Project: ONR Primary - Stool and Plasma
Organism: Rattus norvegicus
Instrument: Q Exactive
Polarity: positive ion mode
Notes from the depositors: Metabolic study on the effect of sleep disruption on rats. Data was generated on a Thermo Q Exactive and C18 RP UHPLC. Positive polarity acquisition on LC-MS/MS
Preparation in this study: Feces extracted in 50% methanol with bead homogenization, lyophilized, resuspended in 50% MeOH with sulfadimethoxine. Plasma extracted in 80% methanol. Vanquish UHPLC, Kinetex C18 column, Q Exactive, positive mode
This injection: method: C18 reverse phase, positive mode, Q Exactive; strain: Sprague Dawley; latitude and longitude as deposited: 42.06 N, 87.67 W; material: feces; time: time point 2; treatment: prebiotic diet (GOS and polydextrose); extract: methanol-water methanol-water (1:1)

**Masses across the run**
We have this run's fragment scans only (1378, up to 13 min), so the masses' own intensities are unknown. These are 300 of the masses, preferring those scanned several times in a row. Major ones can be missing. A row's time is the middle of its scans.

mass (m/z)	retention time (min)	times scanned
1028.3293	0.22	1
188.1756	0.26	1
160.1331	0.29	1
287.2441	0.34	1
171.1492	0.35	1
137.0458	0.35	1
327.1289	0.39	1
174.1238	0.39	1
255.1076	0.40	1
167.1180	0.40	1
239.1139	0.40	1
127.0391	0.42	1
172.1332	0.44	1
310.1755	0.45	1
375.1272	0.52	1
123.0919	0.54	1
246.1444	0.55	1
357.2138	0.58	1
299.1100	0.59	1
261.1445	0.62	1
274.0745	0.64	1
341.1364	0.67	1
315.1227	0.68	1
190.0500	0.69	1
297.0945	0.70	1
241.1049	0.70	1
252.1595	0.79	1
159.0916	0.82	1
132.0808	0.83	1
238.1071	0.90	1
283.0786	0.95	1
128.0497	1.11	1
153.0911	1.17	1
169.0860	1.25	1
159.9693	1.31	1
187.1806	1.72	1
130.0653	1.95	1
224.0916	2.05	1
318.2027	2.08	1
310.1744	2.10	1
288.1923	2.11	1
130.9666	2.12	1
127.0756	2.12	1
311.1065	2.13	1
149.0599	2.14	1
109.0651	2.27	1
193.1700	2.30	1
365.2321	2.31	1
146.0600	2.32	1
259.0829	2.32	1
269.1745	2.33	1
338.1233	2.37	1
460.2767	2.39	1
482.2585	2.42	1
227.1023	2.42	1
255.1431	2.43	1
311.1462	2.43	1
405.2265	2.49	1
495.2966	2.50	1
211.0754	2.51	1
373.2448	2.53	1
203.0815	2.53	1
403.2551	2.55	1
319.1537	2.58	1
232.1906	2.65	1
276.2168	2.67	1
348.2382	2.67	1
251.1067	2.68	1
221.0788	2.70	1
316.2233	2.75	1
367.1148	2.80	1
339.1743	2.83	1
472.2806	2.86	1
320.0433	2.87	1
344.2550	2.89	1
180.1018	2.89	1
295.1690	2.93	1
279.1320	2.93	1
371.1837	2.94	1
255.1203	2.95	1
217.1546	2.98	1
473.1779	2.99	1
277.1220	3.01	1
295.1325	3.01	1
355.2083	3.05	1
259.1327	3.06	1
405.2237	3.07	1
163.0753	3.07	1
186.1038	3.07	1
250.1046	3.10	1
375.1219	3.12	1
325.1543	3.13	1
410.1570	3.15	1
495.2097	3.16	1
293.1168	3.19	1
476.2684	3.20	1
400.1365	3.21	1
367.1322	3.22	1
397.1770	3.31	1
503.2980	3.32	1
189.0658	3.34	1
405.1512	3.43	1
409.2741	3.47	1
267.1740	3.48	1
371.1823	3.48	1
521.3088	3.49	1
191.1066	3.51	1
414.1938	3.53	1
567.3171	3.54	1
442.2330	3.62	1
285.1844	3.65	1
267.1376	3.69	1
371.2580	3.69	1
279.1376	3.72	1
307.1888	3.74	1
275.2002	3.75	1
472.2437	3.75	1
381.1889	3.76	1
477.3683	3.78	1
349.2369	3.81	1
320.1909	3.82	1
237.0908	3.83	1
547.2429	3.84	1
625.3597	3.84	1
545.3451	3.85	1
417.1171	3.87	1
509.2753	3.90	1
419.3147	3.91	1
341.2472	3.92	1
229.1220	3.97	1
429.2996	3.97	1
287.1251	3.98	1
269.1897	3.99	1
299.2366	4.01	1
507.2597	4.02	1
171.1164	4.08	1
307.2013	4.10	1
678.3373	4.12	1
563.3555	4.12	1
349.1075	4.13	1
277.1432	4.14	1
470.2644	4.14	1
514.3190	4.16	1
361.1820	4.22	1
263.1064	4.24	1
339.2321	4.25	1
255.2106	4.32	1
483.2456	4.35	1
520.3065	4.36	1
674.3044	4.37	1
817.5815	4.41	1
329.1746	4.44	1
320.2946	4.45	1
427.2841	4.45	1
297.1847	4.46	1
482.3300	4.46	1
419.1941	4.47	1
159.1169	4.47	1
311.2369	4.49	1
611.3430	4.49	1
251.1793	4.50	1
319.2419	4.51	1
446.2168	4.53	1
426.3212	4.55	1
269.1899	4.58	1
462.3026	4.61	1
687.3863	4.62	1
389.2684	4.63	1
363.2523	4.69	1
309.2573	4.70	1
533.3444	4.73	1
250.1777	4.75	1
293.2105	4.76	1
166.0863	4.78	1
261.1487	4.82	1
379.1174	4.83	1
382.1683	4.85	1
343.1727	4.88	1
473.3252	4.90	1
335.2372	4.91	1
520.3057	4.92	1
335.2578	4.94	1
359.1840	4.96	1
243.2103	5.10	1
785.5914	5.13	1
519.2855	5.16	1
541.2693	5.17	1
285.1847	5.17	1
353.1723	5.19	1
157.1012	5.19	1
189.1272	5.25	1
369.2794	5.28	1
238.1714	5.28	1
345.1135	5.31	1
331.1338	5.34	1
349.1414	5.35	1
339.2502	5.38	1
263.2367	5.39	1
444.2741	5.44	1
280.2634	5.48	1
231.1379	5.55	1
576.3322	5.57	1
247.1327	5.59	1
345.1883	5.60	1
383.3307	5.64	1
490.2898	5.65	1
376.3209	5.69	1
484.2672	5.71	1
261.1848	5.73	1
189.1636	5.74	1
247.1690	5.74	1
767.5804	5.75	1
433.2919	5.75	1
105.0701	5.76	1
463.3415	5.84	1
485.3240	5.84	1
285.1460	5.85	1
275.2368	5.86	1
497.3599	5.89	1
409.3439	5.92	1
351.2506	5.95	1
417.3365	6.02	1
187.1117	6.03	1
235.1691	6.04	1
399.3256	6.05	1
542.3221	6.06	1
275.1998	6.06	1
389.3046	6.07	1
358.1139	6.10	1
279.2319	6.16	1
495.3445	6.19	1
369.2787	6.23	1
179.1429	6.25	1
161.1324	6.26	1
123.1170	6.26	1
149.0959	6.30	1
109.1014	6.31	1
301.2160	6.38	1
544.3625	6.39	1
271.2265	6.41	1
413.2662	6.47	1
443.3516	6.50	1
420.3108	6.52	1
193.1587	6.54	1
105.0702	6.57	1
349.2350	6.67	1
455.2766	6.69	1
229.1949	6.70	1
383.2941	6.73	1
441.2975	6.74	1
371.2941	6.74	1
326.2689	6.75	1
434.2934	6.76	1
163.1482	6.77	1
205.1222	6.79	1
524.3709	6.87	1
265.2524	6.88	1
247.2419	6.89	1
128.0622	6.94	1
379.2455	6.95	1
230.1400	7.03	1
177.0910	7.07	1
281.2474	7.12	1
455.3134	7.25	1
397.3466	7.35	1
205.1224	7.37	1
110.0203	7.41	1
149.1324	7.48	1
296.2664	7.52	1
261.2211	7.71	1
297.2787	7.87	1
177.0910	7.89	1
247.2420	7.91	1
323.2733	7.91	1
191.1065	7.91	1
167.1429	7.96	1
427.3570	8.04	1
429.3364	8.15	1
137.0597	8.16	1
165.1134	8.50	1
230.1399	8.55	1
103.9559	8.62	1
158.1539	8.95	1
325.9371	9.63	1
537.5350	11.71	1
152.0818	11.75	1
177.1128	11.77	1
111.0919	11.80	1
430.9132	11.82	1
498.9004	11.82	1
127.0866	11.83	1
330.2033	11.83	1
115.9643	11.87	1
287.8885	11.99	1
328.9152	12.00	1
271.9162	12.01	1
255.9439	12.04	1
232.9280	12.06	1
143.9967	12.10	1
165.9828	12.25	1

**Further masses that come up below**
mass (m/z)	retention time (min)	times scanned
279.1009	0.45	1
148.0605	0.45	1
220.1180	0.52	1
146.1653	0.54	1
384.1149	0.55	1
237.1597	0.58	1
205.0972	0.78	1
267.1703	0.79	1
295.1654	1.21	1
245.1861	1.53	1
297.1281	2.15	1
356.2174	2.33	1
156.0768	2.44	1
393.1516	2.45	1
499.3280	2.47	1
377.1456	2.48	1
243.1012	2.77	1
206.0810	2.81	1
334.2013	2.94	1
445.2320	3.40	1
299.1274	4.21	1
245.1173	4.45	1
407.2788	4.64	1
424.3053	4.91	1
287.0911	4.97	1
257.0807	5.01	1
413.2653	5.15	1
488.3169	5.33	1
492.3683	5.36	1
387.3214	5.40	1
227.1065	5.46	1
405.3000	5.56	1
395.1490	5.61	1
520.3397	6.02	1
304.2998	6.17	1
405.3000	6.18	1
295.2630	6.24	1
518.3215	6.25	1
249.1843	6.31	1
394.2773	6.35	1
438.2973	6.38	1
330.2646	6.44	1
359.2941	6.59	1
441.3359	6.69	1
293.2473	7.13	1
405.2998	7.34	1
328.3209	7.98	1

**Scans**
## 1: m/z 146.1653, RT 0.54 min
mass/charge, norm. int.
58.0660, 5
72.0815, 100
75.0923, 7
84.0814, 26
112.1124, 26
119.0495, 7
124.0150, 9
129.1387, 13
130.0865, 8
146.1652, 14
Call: [M+H]+ of C7H19N3, probably spermidine, NCCCCNCCCN. Likely class: Organonitrogen compounds.
Candidates for C7H19N3 [M+H]+, with the chance of each: spermidine, NCCCCNCCCN, p=0.90; something else, p=0.10
Peaks: 58.0660 C3H8N+ (C4H12N2 lost); 72.0815 C4H10N+ (*CCCCN); 75.0923 C3H11N2+ (C4H9N lost); 129.1387 C7H17N2+ (NH3 lost); 146.1652 C7H20N3+ precursor

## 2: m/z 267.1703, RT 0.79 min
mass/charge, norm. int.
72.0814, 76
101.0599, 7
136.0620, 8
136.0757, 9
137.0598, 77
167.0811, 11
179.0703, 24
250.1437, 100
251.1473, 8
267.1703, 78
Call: [M+H]+ of C14H22N2O3, probably COc1cc(CCC(=O)NCCCCN)ccc1O.
Candidates for C14H22N2O3 [M+H]+, with the chance of each: COc1cc(CCC(=O)NCCCCN)ccc1O, p=0.76; something else, p=0.24
Peaks: 72.0814 C4H10N+ (*CCCCN); 101.0599 C5H9O2+; 136.0757 C8H10NO+; 137.0598 C8H9O2+ (*Cc1ccc(O)c(OC)c1); 167.0811 C8H11N2O2+; 179.0703 C10H11O3+ (*C(=O)CCc1ccc(O)c(OC)c1); 250.1437 C14H20NO3+ (NH3 lost); 267.1703 C14H23N2O3+ precursor

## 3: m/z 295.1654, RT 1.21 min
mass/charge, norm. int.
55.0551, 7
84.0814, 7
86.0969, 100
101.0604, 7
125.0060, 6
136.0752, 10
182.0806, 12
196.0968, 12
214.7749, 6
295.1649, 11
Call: Tentatively H-Leu-Tyr-OH, CC(C)CC(N)C(=O)NC(Cc1ccc(O)cc1)C(=O)O or a related isomer (C15H22N2O4, [M+H]+).
Peaks: 55.0551 C4H7+; 84.0814 C5H10N+; 86.0969 C5H12N+; 101.0604 C5H9O2+; 136.0752 C8H10NO+; 182.0806 C9H12NO3+; 196.0968 C10H14NO3+ (C5H9NO lost); 295.1649 C15H23N2O4+ precursor

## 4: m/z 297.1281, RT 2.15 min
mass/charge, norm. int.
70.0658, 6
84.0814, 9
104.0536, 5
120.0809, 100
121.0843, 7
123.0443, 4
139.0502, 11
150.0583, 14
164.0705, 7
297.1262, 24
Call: Tentatively H-Phe-Met-OH, CSCCC(NC(=O)C(N)Cc1ccccc1)C(=O)O or a related isomer (C14H20N2O3S, [M+H]+). Likely class: Carboxylic acids and derivatives.
Peaks: 70.0658 C4H8N+; 84.0814 C5H10N+; 104.0536 C4H10NS+; 120.0809 C8H10N+; 123.0443 C7H7O2+; 139.0502 C6H7N2O2+; 150.0583 C5H12NO2S+; 164.0705 C9H10NO2+; 297.1262 C14H21N2O3S+ precursor

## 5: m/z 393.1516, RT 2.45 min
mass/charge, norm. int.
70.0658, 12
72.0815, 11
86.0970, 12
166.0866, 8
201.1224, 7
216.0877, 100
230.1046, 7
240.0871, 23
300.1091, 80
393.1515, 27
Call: [M+H]+ of C16H20N6O6; best candidate, uncertain: COC(=O)NC(C(=O)OC)C(O)Cc1c(C)nc2n(C)c3nc[nH]c3c(=O)n12. Likely class: Carboxylic acids and derivatives.
Candidates for C16H20N6O6 [M+H]+, with the chance of each: COC(=O)NC(C(=O)OC)C(O)Cc1c(C)nc2n(C)c3nc[nH]c3c(=O)n12, p=0.64; COC(=O)NC(CC(O)c1c(C)nc2n(C)c3nc[nH]c3c(=O)n12)C(=O)OC (in silico), p=0.03; something else, p=0.33
Peaks: 70.0658 C4H8N+; 72.0815 C4H10N+; 86.0970 C5H12N+; 166.0866 C9H12NO2+; 230.1046 C11H12N5O+; 240.0871 C11H14NO5+; 300.1091 C14H14N5O3+ (C2H7NO3 lost); 393.1515 C16H21N6O6+ precursor

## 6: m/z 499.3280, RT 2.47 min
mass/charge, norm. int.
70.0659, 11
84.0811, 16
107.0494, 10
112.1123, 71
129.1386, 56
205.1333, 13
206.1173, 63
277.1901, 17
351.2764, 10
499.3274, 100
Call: Tentatively O=C(CCc1ccccc1O)NCCCNCCCCNCCCNC(=O)CCc1ccccc1O or a related isomer (C28H42N4O4, [M+H]+). Likely class: Phenols.
Candidates for C28H42N4O4 [M+H]+, with the chance of each: O=C(CCc1ccccc1O)NCCCNCCCCNCCCNC(=O)CCc1ccccc1O, p=0.17; NCCCNCCCCN(CCCNC(=O)CCc1ccc(O)cc1)C(=O)CCc1ccc(O)cc1 (in silico), p=0.07; O=C(CCc1ccc(O)cc1)NCCCNCCCCNCCCNC(=O)CCc1ccc(O)cc1, p=0.04; something else, p=0.72
Peaks: 70.0659 C4H8N+; 84.0811 C5H10N+; 107.0494 C7H7O+; 112.1123 C7H14N+; 129.1386 C7H17N2+; 205.1333 C12H17N2O+; 206.1173 C12H16NO2+; 351.2764 C19H35N4O2+; 499.3274 C28H43N4O4+ precursor

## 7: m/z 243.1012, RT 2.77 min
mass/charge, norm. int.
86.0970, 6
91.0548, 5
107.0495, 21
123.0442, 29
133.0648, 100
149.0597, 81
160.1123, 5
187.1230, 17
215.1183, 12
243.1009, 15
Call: [M+H]+ of C15H14O3, probably Equol, Oc1ccc(C2COc3cc(O)ccc3C2)cc1. Likely class: Isoflavonoids.
Candidates for C15H14O3 [M+H]+, with the chance of each: Equol, Oc1ccc(C2COc3cc(O)ccc3C2)cc1, p=0.78; 7,4'-Dihydroxyflavan, Oc1ccc(C2CCc3ccc(O)cc3O2)cc1, p=0.04; something else, p=0.18
Peaks: 91.0548 C7H7+ benzyl/tropylium; 107.0495 C7H7O+ hydroxybenzyl; 123.0442 C7H7O2+; 133.0648 C9H9O+; 149.0597 C9H9O2+ (*C1COc2cc(O)ccc2C1); 243.1009 C15H15O3+ precursor

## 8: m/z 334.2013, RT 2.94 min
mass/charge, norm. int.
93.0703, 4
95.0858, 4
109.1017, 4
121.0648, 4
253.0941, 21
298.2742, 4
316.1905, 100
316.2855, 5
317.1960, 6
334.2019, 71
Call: [M+H]+ of C19H27NO4; best candidate, uncertain: Drotebanol, COc1ccc2c(c1OC)C13CCN(C)C(C2)C1(O)CCC(O)C3. Likely class: Phenanthrenes and derivatives.
Candidates for C19H27NO4 [M+H]+, with the chance of each: Drotebanol, COc1ccc2c(c1OC)C13CCN(C)C(C2)C1(O)CCC(O)C3, p=0.57; something else, p=0.43
Peaks: 93.0703 C7H9+; 95.0858 C7H11+; 121.0648 C8H9O+; 316.1905 C19H26NO3+ (H2O lost); 334.2019 C19H28NO4+ precursor

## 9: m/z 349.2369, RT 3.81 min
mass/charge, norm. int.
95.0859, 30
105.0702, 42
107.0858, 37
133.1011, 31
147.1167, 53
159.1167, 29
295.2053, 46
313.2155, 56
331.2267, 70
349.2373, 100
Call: Tentatively Alfadolone, CC12CC(=O)C3C(CCC4CC(O)CCC43C)C1CCC2C(=O)CO or a related isomer (C21H32O4, [M+H]+). Likely class: Steroids and steroid derivatives.
Candidates for C21H32O4 [M+H]+, with the chance of each: Alfadolone, CC12CC(=O)C3C(CCC4CC(O)CCC43C)C1CCC2C(=O)CO, p=0.30; CC(=O)C1(O)CCC2C3CCC4CC(O)CCC4(C)C3C(=O)CC21C, p=0.20; CC(=O)C1CCC2C3CCC4CC(O)C(O)CC4(C)C3C(=O)CC12C, p=0.07; something else, p=0.43
Peaks: 95.0859 C7H11+; 105.0702 C8H9+; 107.0858 C8H11+; 133.1011 C10H13+; 147.1167 C11H15+; 159.1167 C12H15+; 295.2053 C21H27O+ (3 H2O lost); 313.2155 C21H29O2+ (2 H2O lost); 331.2267 C21H31O3+ (H2O lost); 349.2373 C21H33O4+ precursor

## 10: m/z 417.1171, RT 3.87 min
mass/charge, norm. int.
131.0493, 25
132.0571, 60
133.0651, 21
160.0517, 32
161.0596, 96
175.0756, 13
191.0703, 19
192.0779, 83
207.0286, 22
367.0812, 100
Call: Tentatively Cleomiscosin C, COc1cc(C2Oc3c(OC)cc4ccc(=O)oc4c3OC2CO)cc(OC)c1O or a related isomer (C21H20O9, [M+H]+). Likely class: Coumarinolignans.
Candidates for C21H20O9 [M+H]+, with the chance of each: Cleomiscosin C, COc1cc(C2Oc3c(OC)cc4ccc(=O)oc4c3OC2CO)cc(OC)c1O, p=0.23; Clemiscosin D, COc1cc(C2Oc3c(c(OC)cc4ccc(=O)oc34)OC2CO)cc(OC)c1O, p=0.10; Aleuritin, COc1cc(C2Oc3c(OC)cc4oc(=O)ccc4c3OC2CO)cc(OC)c1O, p=0.04; something else, p=0.63
Peaks: 131.0493 C9H7O+; 132.0571 C9H8O+•; 133.0651 C9H9O+; 160.0517 C10H8O2+•; 161.0596 C10H9O2+; 175.0756 C11H11O2+; 191.0703 C11H11O3+; 192.0779 C11H12O3+•; 207.0286 C10H7O5+; 367.0812 C20H15O7+

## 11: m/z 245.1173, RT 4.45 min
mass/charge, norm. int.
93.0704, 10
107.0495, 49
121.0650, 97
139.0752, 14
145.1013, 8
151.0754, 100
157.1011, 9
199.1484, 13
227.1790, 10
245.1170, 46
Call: [M+H]+ of C15H16O3; probably Batatasin IV, COc1cc(O)cc(CCc2ccccc2O)c1 or a near isomer. Likely class: Stilbenes.
Candidates for C15H16O3 [M+H]+, with the chance of each: Batatasin IV, COc1cc(O)cc(CCc2ccccc2O)c1, p=0.40; COc1cc(O)cc(CCc2ccc(O)cc2)c1, p=0.23; batatasin III, COc1cc(O)cc(CCc2cccc(O)c2)c1, p=0.09; something else, p=0.28
Peaks: 93.0704 C7H9+; 107.0495 C7H7O+; 121.0650 C8H9O+; 139.0752 C8H11O2+; 145.1013 C11H13+; 151.0754 C9H11O2+ (C6H6O lost); 157.1011 C12H13+ (C3H4O3 lost); 245.1170 C15H17O3+ precursor

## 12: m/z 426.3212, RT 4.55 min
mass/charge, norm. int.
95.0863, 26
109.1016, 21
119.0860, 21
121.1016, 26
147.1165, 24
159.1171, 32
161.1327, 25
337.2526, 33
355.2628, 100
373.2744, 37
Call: [M+NH4]+ of C24H40O5, probably Muricholic acid, CC(CCC(=O)O)C1CCC2C3C(O)C(O)C4CC(O)CCC4(C)C3CCC12C. Likely class: Steroids and steroid derivatives.
Candidates for C24H40O5 [M+NH4]+, with the chance of each: Muricholic acid, CC(CCC(=O)O)C1CCC2C3C(O)C(O)C4CC(O)CCC4(C)C3CCC12C, p=0.71; CC(CCC(=O)O)C1CCC2C3C(O)CC4CC(O)CCC4(C)C3C(O)CC12C, p=0.05; something else, p=0.24
Peaks: 95.0863 C7H11+; 109.1016 C8H13+; 119.0860 C9H11+; 121.1016 C9H13+; 147.1165 C11H15+; 159.1171 C12H15+; 161.1327 C12H17+; 337.2526 C24H33O+; 355.2628 C24H35O2+; 373.2744 C24H37O3+ (2 H2O + NH3 lost)

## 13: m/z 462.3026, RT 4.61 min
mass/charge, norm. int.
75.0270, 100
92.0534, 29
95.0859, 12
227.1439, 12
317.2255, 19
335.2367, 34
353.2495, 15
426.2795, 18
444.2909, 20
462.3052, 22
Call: [M+H-H2O]+ of C27H45NO4S; best candidate, uncertain: CSCCNC(=O)CCC(C)C1CCC2C3C(=O)CC4CC(O)CCC4(C)C3CC(O)C12C.
Candidates for C27H45NO4S [M+H-H2O]+, with the chance of each: CSCCNC(=O)CCC(C)C1CCC2C3C(=O)CC4CC(O)CCC4(C)C3CC(O)C12C, p=0.53; something else, p=0.47
Peaks: 75.0270 C3H7S+; 92.0534 C3H10NS+; 95.0859 C7H11+; 227.1439 C16H19O+; 335.2367 C24H31O+; 462.3052 C27H44NO3S+ precursor

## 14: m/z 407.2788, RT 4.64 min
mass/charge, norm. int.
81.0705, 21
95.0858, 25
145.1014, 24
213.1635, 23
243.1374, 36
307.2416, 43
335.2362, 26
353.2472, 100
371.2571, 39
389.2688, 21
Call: [M+H]+ of 3-alpha-7-beta-12-keto (C24H38O5); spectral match. CC(CCC(=O)O)C1CCC2C3C(O)CC4CC(O)CCC4(C)C3CC(=O)C12C.
Peaks: 81.0705 C6H9+; 95.0858 C7H11+; 145.1014 C11H13+; 213.1635 C16H21+; 307.2416 C23H31+; 335.2362 C24H31O+; 353.2472 C24H33O2+ (3 H2O lost); 389.2688 C24H37O4+ (H2O lost)

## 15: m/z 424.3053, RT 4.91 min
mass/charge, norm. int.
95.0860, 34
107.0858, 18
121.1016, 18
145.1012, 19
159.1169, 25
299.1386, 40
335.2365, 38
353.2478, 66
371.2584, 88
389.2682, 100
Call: [M+NH4]+ of C24H38O5; probably CC(CCC(=O)O)C1CCC2C3C(=O)C(O)C4CC(O)CCC4(C)C3CCC12C or a near isomer. Likely class: Steroids and steroid derivatives.
Candidates for C24H38O5 [M+NH4]+, with the chance of each: CC(CCC(=O)O)C1CCC2C3C(=O)C(O)C4CC(O)CCC4(C)C3CCC12C, p=0.14; something else, p=0.86
Peaks: 95.0860 C7H11+; 107.0858 C8H11+; 121.1016 C9H13+; 145.1012 C11H13+; 159.1169 C12H15+; 335.2365 C24H31O+; 353.2478 C24H33O2+; 371.2584 C24H35O3+ (2 H2O + NH3 lost); 389.2682 C24H37O4+ (H2O + NH3 lost)

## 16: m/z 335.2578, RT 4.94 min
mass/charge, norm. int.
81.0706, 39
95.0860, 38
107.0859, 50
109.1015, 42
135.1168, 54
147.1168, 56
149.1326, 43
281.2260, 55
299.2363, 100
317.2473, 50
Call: C21H34O3, [M+H]+: 11-Keto-pregnanediol or an isomer (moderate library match). CC(O)C1CCC2C3CCC4CC(O)CCC4(C)C3C(=O)CC12C. Belongs to Steroids and steroid derivatives.
Peaks: 95.0860 C7H11+; 107.0859 C8H11+; 109.1015 C8H13+; 135.1168 C10H15+; 147.1168 C11H15+; 149.1326 C11H17+; 281.2260 C21H29+ (3 H2O lost); 299.2363 C21H31O+ (2 H2O lost); 317.2473 C21H33O2+ (H2O lost)

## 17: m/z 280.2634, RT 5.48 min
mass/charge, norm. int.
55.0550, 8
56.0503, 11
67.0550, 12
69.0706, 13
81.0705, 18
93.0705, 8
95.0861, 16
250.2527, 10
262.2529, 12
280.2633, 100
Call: A weak lead: SPB 18:2;O2, C18H35NO2, [M+H-H2O]+.
Peaks: 55.0550 C4H7+; 56.0503 C3H6N+; 67.0550 C5H7+; 69.0706 C5H9+; 81.0705 C6H9+; 93.0705 C7H9+; 95.0861 C7H11+; 250.2527 C17H32N+ (CH2O lost); 262.2529 C18H32N+ (H2O lost); 280.2633 C18H34NO+ precursor

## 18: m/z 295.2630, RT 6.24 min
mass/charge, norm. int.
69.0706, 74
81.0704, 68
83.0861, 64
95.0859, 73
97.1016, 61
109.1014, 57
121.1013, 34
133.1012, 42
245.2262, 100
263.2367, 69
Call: A weak lead: FA 18:1;O methyl ester, C19H36O3, [M+H-H2O]+.
Peaks: 69.0706 C5H9+; 81.0704 C6H9+; 83.0861 C6H11+; 95.0859 C7H11+; 97.1016 C7H13+; 109.1014 C8H13+; 121.1013 C9H13+; 133.1012 C10H13+; 245.2262 C18H29+; 263.2367 C18H31O+ (CH4O lost)

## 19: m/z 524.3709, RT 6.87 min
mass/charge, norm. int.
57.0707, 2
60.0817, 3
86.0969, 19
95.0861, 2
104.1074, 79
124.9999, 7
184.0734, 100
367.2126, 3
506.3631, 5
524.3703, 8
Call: [M+H]+ of LPC 18:0, C26H54NO7P (rule-based lipid annotation).
Peaks: 86.0969 C5H12N+; 104.1074 C5H14NO+; 124.9999 C2H6O4P+; 184.0734 C5H15NO4P+; 506.3631 C26H53NO6P+ (H2O lost); 524.3703 C26H55NO7P+ precursor

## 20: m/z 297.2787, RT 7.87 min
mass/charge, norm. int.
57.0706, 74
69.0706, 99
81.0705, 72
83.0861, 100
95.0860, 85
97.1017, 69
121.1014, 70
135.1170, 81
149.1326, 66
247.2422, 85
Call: A weak lead: FA 18:1 methyl ester, C19H36O2, [M+H]+.
Peaks: 57.0706 C4H9+; 69.0706 C5H9+; 81.0705 C6H9+; 83.0861 C6H11+; 95.0860 C7H11+; 97.1017 C7H13+; 121.1014 C9H13+; 135.1170 C10H15+; 149.1326 C11H17+; 247.2422 C18H31+

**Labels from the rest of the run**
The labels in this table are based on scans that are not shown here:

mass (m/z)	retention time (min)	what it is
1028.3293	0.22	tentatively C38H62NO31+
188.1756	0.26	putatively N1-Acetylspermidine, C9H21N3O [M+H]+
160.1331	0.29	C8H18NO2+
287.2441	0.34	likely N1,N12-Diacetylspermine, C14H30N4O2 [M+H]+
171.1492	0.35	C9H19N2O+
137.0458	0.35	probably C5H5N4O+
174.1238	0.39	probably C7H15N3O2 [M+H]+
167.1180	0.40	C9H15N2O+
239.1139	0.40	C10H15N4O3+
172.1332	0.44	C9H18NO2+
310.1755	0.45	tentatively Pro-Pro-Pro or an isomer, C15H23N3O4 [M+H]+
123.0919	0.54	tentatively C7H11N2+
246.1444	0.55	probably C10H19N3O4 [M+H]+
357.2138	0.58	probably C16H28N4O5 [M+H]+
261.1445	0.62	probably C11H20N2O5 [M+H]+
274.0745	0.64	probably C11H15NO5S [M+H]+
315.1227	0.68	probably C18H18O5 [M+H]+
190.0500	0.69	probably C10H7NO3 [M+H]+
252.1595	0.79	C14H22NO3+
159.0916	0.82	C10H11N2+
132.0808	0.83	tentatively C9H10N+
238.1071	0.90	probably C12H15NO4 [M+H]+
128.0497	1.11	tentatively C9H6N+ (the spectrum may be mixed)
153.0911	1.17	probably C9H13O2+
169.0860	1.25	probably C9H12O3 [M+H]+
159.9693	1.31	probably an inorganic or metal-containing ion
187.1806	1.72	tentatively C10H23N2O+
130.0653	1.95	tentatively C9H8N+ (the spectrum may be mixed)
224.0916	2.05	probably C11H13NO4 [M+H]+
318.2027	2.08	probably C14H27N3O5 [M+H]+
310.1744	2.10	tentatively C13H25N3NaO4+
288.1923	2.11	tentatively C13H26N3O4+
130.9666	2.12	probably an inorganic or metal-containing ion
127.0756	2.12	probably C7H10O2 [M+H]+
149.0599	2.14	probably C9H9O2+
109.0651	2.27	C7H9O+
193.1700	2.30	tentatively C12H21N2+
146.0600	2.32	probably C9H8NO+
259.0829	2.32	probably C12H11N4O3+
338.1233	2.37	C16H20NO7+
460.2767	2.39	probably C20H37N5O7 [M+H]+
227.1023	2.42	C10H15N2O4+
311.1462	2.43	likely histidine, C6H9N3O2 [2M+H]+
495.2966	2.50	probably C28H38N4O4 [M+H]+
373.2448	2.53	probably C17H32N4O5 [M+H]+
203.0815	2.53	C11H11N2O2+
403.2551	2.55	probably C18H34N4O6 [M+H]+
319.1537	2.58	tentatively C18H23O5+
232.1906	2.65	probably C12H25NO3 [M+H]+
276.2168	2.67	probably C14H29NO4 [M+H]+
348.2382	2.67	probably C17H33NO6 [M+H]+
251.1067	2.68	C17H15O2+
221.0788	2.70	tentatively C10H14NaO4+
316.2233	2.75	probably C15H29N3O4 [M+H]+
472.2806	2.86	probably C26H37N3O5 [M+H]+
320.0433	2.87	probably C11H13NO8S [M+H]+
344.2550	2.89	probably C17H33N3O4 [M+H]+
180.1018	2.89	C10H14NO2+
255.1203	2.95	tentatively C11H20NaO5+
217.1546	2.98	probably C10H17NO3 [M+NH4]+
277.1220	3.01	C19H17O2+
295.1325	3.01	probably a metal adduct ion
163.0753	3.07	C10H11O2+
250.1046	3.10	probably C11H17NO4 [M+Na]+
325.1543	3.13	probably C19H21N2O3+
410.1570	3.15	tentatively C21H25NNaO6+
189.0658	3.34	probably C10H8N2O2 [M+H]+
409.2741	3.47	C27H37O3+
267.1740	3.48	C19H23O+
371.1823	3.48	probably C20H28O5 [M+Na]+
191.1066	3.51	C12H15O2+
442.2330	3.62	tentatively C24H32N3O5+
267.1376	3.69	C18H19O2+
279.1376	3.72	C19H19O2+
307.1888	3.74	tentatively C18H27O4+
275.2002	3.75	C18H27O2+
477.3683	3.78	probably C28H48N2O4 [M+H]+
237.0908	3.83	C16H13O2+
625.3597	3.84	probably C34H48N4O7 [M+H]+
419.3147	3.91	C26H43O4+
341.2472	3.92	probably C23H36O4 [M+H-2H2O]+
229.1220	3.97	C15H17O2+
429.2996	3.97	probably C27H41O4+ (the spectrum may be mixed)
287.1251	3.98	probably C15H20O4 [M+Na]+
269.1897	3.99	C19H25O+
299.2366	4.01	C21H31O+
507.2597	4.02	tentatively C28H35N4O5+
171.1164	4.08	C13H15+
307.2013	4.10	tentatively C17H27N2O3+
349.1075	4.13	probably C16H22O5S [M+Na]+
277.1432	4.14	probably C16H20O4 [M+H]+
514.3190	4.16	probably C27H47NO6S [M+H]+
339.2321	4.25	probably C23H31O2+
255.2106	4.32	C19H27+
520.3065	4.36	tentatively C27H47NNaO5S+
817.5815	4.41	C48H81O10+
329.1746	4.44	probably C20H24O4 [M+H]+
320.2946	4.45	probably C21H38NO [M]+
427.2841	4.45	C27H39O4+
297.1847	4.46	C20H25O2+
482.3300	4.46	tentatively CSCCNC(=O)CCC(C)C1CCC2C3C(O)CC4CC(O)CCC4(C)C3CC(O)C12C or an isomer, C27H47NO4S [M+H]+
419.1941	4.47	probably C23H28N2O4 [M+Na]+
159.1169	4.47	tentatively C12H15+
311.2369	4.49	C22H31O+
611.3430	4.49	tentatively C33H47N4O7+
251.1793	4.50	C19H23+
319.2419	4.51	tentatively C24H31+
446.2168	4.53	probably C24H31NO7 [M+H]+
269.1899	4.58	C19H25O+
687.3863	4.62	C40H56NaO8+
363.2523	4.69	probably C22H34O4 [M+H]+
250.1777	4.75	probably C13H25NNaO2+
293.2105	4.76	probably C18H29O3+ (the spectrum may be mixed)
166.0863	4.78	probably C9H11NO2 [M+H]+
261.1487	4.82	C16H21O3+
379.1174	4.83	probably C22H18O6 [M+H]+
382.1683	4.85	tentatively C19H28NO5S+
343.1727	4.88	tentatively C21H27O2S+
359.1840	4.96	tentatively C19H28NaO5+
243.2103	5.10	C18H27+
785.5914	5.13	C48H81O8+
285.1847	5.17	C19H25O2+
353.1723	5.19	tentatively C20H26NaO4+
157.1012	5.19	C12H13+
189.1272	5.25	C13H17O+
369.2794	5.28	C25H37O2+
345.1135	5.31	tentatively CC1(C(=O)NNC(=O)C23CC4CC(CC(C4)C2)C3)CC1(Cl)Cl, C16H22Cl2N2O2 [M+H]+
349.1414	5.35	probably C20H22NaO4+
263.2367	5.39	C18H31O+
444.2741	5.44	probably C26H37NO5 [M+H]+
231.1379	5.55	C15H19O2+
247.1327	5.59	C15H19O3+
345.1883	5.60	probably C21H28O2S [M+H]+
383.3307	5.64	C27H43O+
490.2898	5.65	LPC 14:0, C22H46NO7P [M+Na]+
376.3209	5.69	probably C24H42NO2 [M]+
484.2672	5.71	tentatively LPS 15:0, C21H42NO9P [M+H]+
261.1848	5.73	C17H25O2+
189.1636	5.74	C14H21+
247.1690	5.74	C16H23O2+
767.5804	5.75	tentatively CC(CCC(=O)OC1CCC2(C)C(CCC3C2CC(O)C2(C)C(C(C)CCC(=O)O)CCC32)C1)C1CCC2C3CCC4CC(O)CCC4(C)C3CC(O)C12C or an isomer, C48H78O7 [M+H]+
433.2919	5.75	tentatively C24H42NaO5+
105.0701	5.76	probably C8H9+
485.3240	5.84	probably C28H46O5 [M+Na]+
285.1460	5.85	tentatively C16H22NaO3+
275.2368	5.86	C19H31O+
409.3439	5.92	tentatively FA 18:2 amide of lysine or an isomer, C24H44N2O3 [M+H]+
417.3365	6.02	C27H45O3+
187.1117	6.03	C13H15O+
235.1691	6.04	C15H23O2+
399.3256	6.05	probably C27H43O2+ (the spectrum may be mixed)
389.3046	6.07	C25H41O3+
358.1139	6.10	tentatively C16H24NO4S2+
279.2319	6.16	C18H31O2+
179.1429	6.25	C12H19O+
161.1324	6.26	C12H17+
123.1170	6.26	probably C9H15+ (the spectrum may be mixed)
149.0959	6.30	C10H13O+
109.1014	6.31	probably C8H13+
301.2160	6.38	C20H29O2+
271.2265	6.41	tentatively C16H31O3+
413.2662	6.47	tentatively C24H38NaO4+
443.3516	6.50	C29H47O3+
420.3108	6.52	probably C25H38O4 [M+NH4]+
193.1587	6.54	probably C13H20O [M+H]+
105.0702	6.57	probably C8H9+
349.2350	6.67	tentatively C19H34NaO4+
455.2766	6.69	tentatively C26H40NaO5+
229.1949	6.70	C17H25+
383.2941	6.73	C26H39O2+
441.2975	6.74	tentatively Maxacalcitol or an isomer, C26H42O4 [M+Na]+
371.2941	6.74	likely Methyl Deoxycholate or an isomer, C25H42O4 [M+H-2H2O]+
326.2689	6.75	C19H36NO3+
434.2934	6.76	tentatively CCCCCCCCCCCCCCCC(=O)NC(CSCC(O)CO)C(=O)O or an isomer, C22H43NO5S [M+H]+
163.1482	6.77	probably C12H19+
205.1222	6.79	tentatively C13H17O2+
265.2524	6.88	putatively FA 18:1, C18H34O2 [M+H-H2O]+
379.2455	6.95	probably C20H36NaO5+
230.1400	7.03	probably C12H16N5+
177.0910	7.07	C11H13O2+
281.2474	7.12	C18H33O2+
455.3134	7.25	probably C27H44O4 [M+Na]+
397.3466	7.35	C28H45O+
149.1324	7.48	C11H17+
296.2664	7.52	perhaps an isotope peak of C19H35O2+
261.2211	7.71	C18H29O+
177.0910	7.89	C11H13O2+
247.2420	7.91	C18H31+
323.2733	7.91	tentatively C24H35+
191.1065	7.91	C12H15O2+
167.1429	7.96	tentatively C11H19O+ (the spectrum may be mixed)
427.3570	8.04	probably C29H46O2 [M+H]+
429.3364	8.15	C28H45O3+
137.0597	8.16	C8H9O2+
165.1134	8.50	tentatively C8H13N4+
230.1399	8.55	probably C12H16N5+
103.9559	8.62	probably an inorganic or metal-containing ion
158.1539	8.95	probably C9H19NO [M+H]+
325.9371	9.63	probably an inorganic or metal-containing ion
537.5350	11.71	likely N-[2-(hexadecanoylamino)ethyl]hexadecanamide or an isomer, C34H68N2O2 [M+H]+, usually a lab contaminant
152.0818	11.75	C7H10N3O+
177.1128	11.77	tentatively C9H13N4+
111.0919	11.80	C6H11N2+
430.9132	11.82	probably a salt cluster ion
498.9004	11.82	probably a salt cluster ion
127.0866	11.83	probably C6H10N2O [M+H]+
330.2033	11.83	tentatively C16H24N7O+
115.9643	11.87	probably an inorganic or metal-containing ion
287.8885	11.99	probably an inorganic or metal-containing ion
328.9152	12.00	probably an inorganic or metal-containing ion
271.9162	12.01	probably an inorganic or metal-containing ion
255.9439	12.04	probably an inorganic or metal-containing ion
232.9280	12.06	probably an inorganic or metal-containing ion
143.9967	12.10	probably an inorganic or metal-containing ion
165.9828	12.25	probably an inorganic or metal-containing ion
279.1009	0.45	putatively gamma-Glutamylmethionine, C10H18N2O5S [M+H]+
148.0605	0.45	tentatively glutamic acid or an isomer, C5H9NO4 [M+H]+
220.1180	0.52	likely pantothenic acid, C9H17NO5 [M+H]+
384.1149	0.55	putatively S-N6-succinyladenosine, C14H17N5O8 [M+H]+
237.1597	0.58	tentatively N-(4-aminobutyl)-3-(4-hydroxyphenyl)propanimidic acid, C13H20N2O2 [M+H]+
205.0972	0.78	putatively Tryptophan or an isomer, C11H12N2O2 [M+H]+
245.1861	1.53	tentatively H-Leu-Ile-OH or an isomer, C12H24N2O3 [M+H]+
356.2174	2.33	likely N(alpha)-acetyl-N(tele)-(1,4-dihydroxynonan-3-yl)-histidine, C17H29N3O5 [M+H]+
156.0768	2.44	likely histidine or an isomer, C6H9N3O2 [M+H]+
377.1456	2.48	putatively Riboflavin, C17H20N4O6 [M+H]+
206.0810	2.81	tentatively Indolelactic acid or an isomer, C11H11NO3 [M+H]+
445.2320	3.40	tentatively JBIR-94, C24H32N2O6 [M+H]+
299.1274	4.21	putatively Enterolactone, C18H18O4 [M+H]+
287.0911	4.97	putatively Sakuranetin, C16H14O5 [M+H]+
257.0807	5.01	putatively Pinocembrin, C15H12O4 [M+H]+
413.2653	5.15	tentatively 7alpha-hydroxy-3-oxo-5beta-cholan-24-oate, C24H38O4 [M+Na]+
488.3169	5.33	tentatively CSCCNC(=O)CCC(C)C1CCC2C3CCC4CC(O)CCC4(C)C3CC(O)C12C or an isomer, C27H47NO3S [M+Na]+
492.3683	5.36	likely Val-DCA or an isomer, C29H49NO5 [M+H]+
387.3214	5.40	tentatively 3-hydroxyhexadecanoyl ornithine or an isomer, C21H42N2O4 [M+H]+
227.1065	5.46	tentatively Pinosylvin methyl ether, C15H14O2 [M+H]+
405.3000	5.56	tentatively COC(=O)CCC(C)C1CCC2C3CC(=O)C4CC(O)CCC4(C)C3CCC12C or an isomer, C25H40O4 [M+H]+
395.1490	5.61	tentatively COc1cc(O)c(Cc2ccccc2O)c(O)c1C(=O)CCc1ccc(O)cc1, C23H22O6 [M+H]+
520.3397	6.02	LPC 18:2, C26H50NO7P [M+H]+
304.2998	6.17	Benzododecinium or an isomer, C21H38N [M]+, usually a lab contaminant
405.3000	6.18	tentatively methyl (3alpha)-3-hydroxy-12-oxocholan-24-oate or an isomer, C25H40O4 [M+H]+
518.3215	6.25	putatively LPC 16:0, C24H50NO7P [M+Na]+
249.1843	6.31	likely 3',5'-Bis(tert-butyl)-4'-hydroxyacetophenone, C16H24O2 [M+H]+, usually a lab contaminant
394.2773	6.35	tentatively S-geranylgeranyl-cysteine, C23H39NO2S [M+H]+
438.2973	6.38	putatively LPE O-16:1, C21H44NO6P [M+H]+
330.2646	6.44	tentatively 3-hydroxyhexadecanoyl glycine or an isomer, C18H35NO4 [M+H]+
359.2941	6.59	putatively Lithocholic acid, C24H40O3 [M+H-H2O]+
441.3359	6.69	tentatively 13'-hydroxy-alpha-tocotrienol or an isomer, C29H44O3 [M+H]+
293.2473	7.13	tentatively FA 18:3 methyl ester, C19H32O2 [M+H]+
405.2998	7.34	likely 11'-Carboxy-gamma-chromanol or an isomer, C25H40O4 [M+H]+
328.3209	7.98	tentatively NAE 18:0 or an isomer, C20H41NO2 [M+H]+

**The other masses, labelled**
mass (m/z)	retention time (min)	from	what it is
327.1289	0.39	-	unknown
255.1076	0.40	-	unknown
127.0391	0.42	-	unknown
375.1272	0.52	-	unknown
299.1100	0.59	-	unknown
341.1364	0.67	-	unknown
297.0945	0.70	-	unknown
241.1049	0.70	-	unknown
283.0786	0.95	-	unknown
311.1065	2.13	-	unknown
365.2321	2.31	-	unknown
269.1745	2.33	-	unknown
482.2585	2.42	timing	probably [M+Na]+ of the molecule that gives 460.2767 (C20H37N5O7)
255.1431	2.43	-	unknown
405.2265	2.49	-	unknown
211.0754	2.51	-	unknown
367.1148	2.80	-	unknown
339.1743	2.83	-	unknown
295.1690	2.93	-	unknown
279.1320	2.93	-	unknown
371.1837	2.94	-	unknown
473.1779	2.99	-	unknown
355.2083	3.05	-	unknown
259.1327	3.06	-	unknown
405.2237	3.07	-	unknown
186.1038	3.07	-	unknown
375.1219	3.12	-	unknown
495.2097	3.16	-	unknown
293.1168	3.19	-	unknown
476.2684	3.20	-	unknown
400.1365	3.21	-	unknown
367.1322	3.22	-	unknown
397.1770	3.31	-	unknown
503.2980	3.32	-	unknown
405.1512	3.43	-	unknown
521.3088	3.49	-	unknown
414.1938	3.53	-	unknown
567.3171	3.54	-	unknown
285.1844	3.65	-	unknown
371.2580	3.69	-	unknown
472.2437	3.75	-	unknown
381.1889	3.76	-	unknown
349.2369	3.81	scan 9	tentatively Alfadolone or an isomer, C21H32O4 [M+H]+
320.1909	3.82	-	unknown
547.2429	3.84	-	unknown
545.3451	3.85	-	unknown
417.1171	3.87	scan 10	tentatively Cleomiscosin C or an isomer, C21H20O9 [M+H]+
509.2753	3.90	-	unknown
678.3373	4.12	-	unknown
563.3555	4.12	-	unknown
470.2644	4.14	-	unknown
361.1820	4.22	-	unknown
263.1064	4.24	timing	probably [M+H-2H2O]+ of the molecule that gives 299.1274 (putatively Enterolactone)
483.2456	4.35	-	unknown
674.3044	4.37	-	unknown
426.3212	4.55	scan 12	likely Muricholic acid, C24H40O5 [M+NH4]+
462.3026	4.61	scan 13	tentatively CSCCNC(=O)CCC(C)C1CCC2C3C(=O)CC4CC(O)CCC4(C)C3CC(O)C12C, C27H45NO4S [M+H-H2O]+
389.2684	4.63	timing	probably [M+H-H2O]+ of the molecule that gives 407.2788 (putatively 3-alpha-7-beta-12-keto)
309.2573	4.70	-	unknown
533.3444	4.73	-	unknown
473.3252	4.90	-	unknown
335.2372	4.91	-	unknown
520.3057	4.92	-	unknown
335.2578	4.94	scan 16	tentatively 11-Keto-pregnanediol or an isomer, C21H34O3 [M+H]+
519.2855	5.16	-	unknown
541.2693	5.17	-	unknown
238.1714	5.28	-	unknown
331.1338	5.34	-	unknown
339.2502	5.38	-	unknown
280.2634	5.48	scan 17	tentatively SPB 18:2;O2, C18H35NO2 [M+H-H2O]+
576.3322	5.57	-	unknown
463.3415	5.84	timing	probably [M+H]+ of the molecule that gives 485.3240 (C28H46O5)
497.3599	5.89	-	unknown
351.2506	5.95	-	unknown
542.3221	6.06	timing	probably [M+Na]+ of the molecule that gives 520.3397 (LPC 18:2)
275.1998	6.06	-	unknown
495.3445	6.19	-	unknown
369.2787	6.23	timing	probably [M+H-2H2O]+ of the molecule that gives 405.3000 (C25H40O4)
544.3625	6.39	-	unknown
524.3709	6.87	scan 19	LPC 18:0, C26H54NO7P [M+H]+
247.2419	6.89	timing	probably [M+H-2H2O]+ of the molecule that gives 265.2524 (putatively FA 18:1)
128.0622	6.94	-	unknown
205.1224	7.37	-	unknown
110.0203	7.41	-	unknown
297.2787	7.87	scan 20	tentatively FA 18:1 methyl ester, C19H36O2 [M+H]+
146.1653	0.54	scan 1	likely spermidine, C7H19N3 [M+H]+
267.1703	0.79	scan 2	likely COc1cc(CCC(=O)NCCCCN)ccc1O, C14H22N2O3 [M+H]+
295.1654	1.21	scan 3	tentatively H-Leu-Tyr-OH or an isomer, C15H22N2O4 [M+H]+
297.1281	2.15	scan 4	tentatively H-Phe-Met-OH or an isomer, C14H20N2O3S [M+H]+
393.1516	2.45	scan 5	tentatively COC(=O)NC(C(=O)OC)C(O)Cc1c(C)nc2n(C)c3nc[nH]c3c(=O)n12, C16H20N6O6 [M+H]+
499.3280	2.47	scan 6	tentatively O=C(CCc1ccccc1O)NCCCNCCCCNCCCNC(=O)CCc1ccccc1O or an isomer, C28H42N4O4 [M+H]+
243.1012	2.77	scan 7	likely Equol, C15H14O3 [M+H]+
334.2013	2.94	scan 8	tentatively Drotebanol, C19H27NO4 [M+H]+
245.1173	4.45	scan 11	likely Batatasin IV or an isomer, C15H16O3 [M+H]+
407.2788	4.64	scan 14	putatively 3-alpha-7-beta-12-keto, C24H38O5 [M+H]+
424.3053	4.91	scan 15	likely CC(CCC(=O)O)C1CCC2C3C(=O)C(O)C4CC(O)CCC4(C)C3CCC12C or an isomer, C24H38O5 [M+NH4]+
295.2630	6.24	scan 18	tentatively FA 18:1;O methyl ester, C19H36O3 [M+H-H2O]+

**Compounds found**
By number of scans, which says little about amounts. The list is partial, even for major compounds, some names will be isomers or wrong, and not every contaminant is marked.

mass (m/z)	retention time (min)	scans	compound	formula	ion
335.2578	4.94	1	tentatively 11-Keto-pregnanediol or an isomer	C21H34O3	[M+H]+
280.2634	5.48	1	tentatively SPB 18:2;O2	C18H35NO2	[M+H-H2O]+
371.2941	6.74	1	likely Methyl Deoxycholate or an isomer	C25H42O4	[M+H-2H2O]+
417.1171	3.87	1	tentatively Cleomiscosin C or an isomer	C21H20O9	[M+H]+
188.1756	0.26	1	putatively N1-Acetylspermidine	C9H21N3O	[M+H]+
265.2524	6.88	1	putatively FA 18:1	C18H34O2	[M+H-H2O]+
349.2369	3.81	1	tentatively Alfadolone or an isomer	C21H32O4	[M+H]+
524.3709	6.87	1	LPC 18:0	C26H54NO7P	[M+H]+
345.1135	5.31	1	tentatively CC1(C(=O)NNC(=O)C23CC4CC(CC(C4)C2)C3)CC1(Cl)Cl	C16H22Cl2N2O2	[M+H]+
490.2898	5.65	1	LPC 14:0	C22H46NO7P	[M+Na]+
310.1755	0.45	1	tentatively Pro-Pro-Pro or an isomer	C15H23N3O4	[M+H]+
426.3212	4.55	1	likely Muricholic acid	C24H40O5	[M+NH4]+
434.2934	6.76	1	tentatively CCCCCCCCCCCCCCCC(=O)NC(CSCC(O)CO)C(=O)O or an isomer	C22H43NO5S	[M+H]+
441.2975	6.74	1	tentatively Maxacalcitol or an isomer	C26H42O4	[M+Na]+
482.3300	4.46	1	tentatively CSCCNC(=O)CCC(C)C1CCC2C3C(O)CC4CC(O)CCC4(C)C3CC(O)C12C or an isomer	C27H47NO4S	[M+H]+
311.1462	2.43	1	likely histidine	C6H9N3O2	[2M+H]+
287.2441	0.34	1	likely N1,N12-Diacetylspermine	C14H30N4O2	[M+H]+
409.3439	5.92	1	tentatively FA 18:2 amide of lysine or an isomer	C24H44N2O3	[M+H]+
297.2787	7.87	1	tentatively FA 18:1 methyl ester	C19H36O2	[M+H]+
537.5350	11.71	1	likely N-[2-(hexadecanoylamino)ethyl]hexadecanamide or an isomer, usually a lab contaminant	C34H68N2O2	[M+H]+
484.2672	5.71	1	tentatively LPS 15:0	C21H42NO9P	[M+H]+
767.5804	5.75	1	tentatively CC(CCC(=O)OC1CCC2(C)C(CCC3C2CC(O)C2(C)C(C(C)CCC(=O)O)CCC32)C1)C1CCC2C3CCC4CC(O)CCC4(C)C3CC(O)C12C or an isomer	C48H78O7	[M+H]+
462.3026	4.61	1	tentatively CSCCNC(=O)CCC(C)C1CCC2C3C(=O)CC4CC(O)CCC4(C)C3CC(O)C12C	C27H45NO4S	[M+H-H2O]+
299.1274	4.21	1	putatively Enterolactone	C18H18O4	[M+H]+
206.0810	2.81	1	tentatively Indolelactic acid or an isomer	C11H11NO3	[M+H]+
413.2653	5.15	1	tentatively 7alpha-hydroxy-3-oxo-5beta-cholan-24-oate	C24H38O4	[M+Na]+
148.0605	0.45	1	tentatively glutamic acid or an isomer	C5H9NO4	[M+H]+
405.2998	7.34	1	likely 11'-Carboxy-gamma-chromanol or an isomer	C25H40O4	[M+H]+
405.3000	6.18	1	tentatively methyl (3alpha)-3-hydroxy-12-oxocholan-24-oate or an isomer	C25H40O4	[M+H]+
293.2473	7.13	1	tentatively FA 18:3 methyl ester	C19H32O2	[M+H]+
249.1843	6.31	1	likely 3',5'-Bis(tert-butyl)-4'-hydroxyacetophenone, usually a lab contaminant	C16H24O2	[M+H]+
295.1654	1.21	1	tentatively H-Leu-Tyr-OH or an isomer	C15H22N2O4	[M+H]+
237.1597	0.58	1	tentatively N-(4-aminobutyl)-3-(4-hydroxyphenyl)propanimidic acid	C13H20N2O2	[M+H]+
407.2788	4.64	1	putatively 3-alpha-7-beta-12-keto	C24H38O5	[M+H]+
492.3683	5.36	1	likely Val-DCA or an isomer	C29H49NO5	[M+H]+
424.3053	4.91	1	likely CC(CCC(=O)O)C1CCC2C3C(=O)C(O)C4CC(O)CCC4(C)C3CCC12C or an isomer	C24H38O5	[M+NH4]+
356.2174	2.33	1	likely N(alpha)-acetyl-N(tele)-(1,4-dihydroxynonan-3-yl)-histidine	C17H29N3O5	[M+H]+
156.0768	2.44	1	likely histidine or an isomer	C6H9N3O2	[M+H]+
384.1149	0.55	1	putatively S-N6-succinyladenosine	C14H17N5O8	[M+H]+
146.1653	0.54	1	likely spermidine	C7H19N3	[M+H]+
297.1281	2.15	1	tentatively H-Phe-Met-OH or an isomer	C14H20N2O3S	[M+H]+
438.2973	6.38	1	putatively LPE O-16:1	C21H44NO6P	[M+H]+
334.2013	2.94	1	tentatively Drotebanol	C19H27NO4	[M+H]+
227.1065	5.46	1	tentatively Pinosylvin methyl ether	C15H14O2	[M+H]+
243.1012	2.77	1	likely Equol	C15H14O3	[M+H]+
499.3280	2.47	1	tentatively O=C(CCc1ccccc1O)NCCCNCCCCNCCCNC(=O)CCc1ccccc1O or an isomer	C28H42N4O4	[M+H]+
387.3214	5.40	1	tentatively 3-hydroxyhexadecanoyl ornithine or an isomer	C21H42N2O4	[M+H]+
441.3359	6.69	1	tentatively 13'-hydroxy-alpha-tocotrienol or an isomer	C29H44O3	[M+H]+
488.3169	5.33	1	tentatively CSCCNC(=O)CCC(C)C1CCC2C3CCC4CC(O)CCC4(C)C3CC(O)C12C or an isomer	C27H47NO3S	[M+Na]+
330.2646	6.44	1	tentatively 3-hydroxyhexadecanoyl glycine or an isomer	C18H35NO4	[M+H]+
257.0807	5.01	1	putatively Pinocembrin	C15H12O4	[M+H]+
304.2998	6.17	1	Benzododecinium or an isomer, usually a lab contaminant	C21H38N	[M]+
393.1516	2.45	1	tentatively COC(=O)NC(C(=O)OC)C(O)Cc1c(C)nc2n(C)c3nc[nH]c3c(=O)n12	C16H20N6O6	[M+H]+
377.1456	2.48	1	putatively Riboflavin	C17H20N4O6	[M+H]+
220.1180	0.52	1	likely pantothenic acid	C9H17NO5	[M+H]+
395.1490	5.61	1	tentatively COc1cc(O)c(Cc2ccccc2O)c(O)c1C(=O)CCc1ccc(O)cc1	C23H22O6	[M+H]+
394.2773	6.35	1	tentatively S-geranylgeranyl-cysteine	C23H39NO2S	[M+H]+
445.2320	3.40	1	tentatively JBIR-94	C24H32N2O6	[M+H]+
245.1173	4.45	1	likely Batatasin IV or an isomer	C15H16O3	[M+H]+
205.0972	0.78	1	putatively Tryptophan or an isomer	C11H12N2O2	[M+H]+
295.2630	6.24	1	tentatively FA 18:1;O methyl ester	C19H36O3	[M+H-H2O]+
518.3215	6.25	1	putatively LPC 16:0	C24H50NO7P	[M+Na]+
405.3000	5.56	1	tentatively COC(=O)CCC(C)C1CCC2C3CC(=O)C4CC(O)CCC4(C)C3CCC12C or an isomer	C25H40O4	[M+H]+
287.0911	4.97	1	putatively Sakuranetin	C16H14O5	[M+H]+
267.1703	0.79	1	likely COc1cc(CCC(=O)NCCCCN)ccc1O	C14H22N2O3	[M+H]+
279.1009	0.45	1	putatively gamma-Glutamylmethionine	C10H18N2O5S	[M+H]+
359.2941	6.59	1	putatively Lithocholic acid	C24H40O3	[M+H-H2O]+
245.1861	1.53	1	tentatively H-Leu-Ile-OH or an isomer	C12H24N2O3	[M+H]+
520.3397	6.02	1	LPC 18:2	C26H50NO7P	[M+H]+
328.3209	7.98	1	tentatively NAE 18:0 or an isomer	C20H41NO2	[M+H]+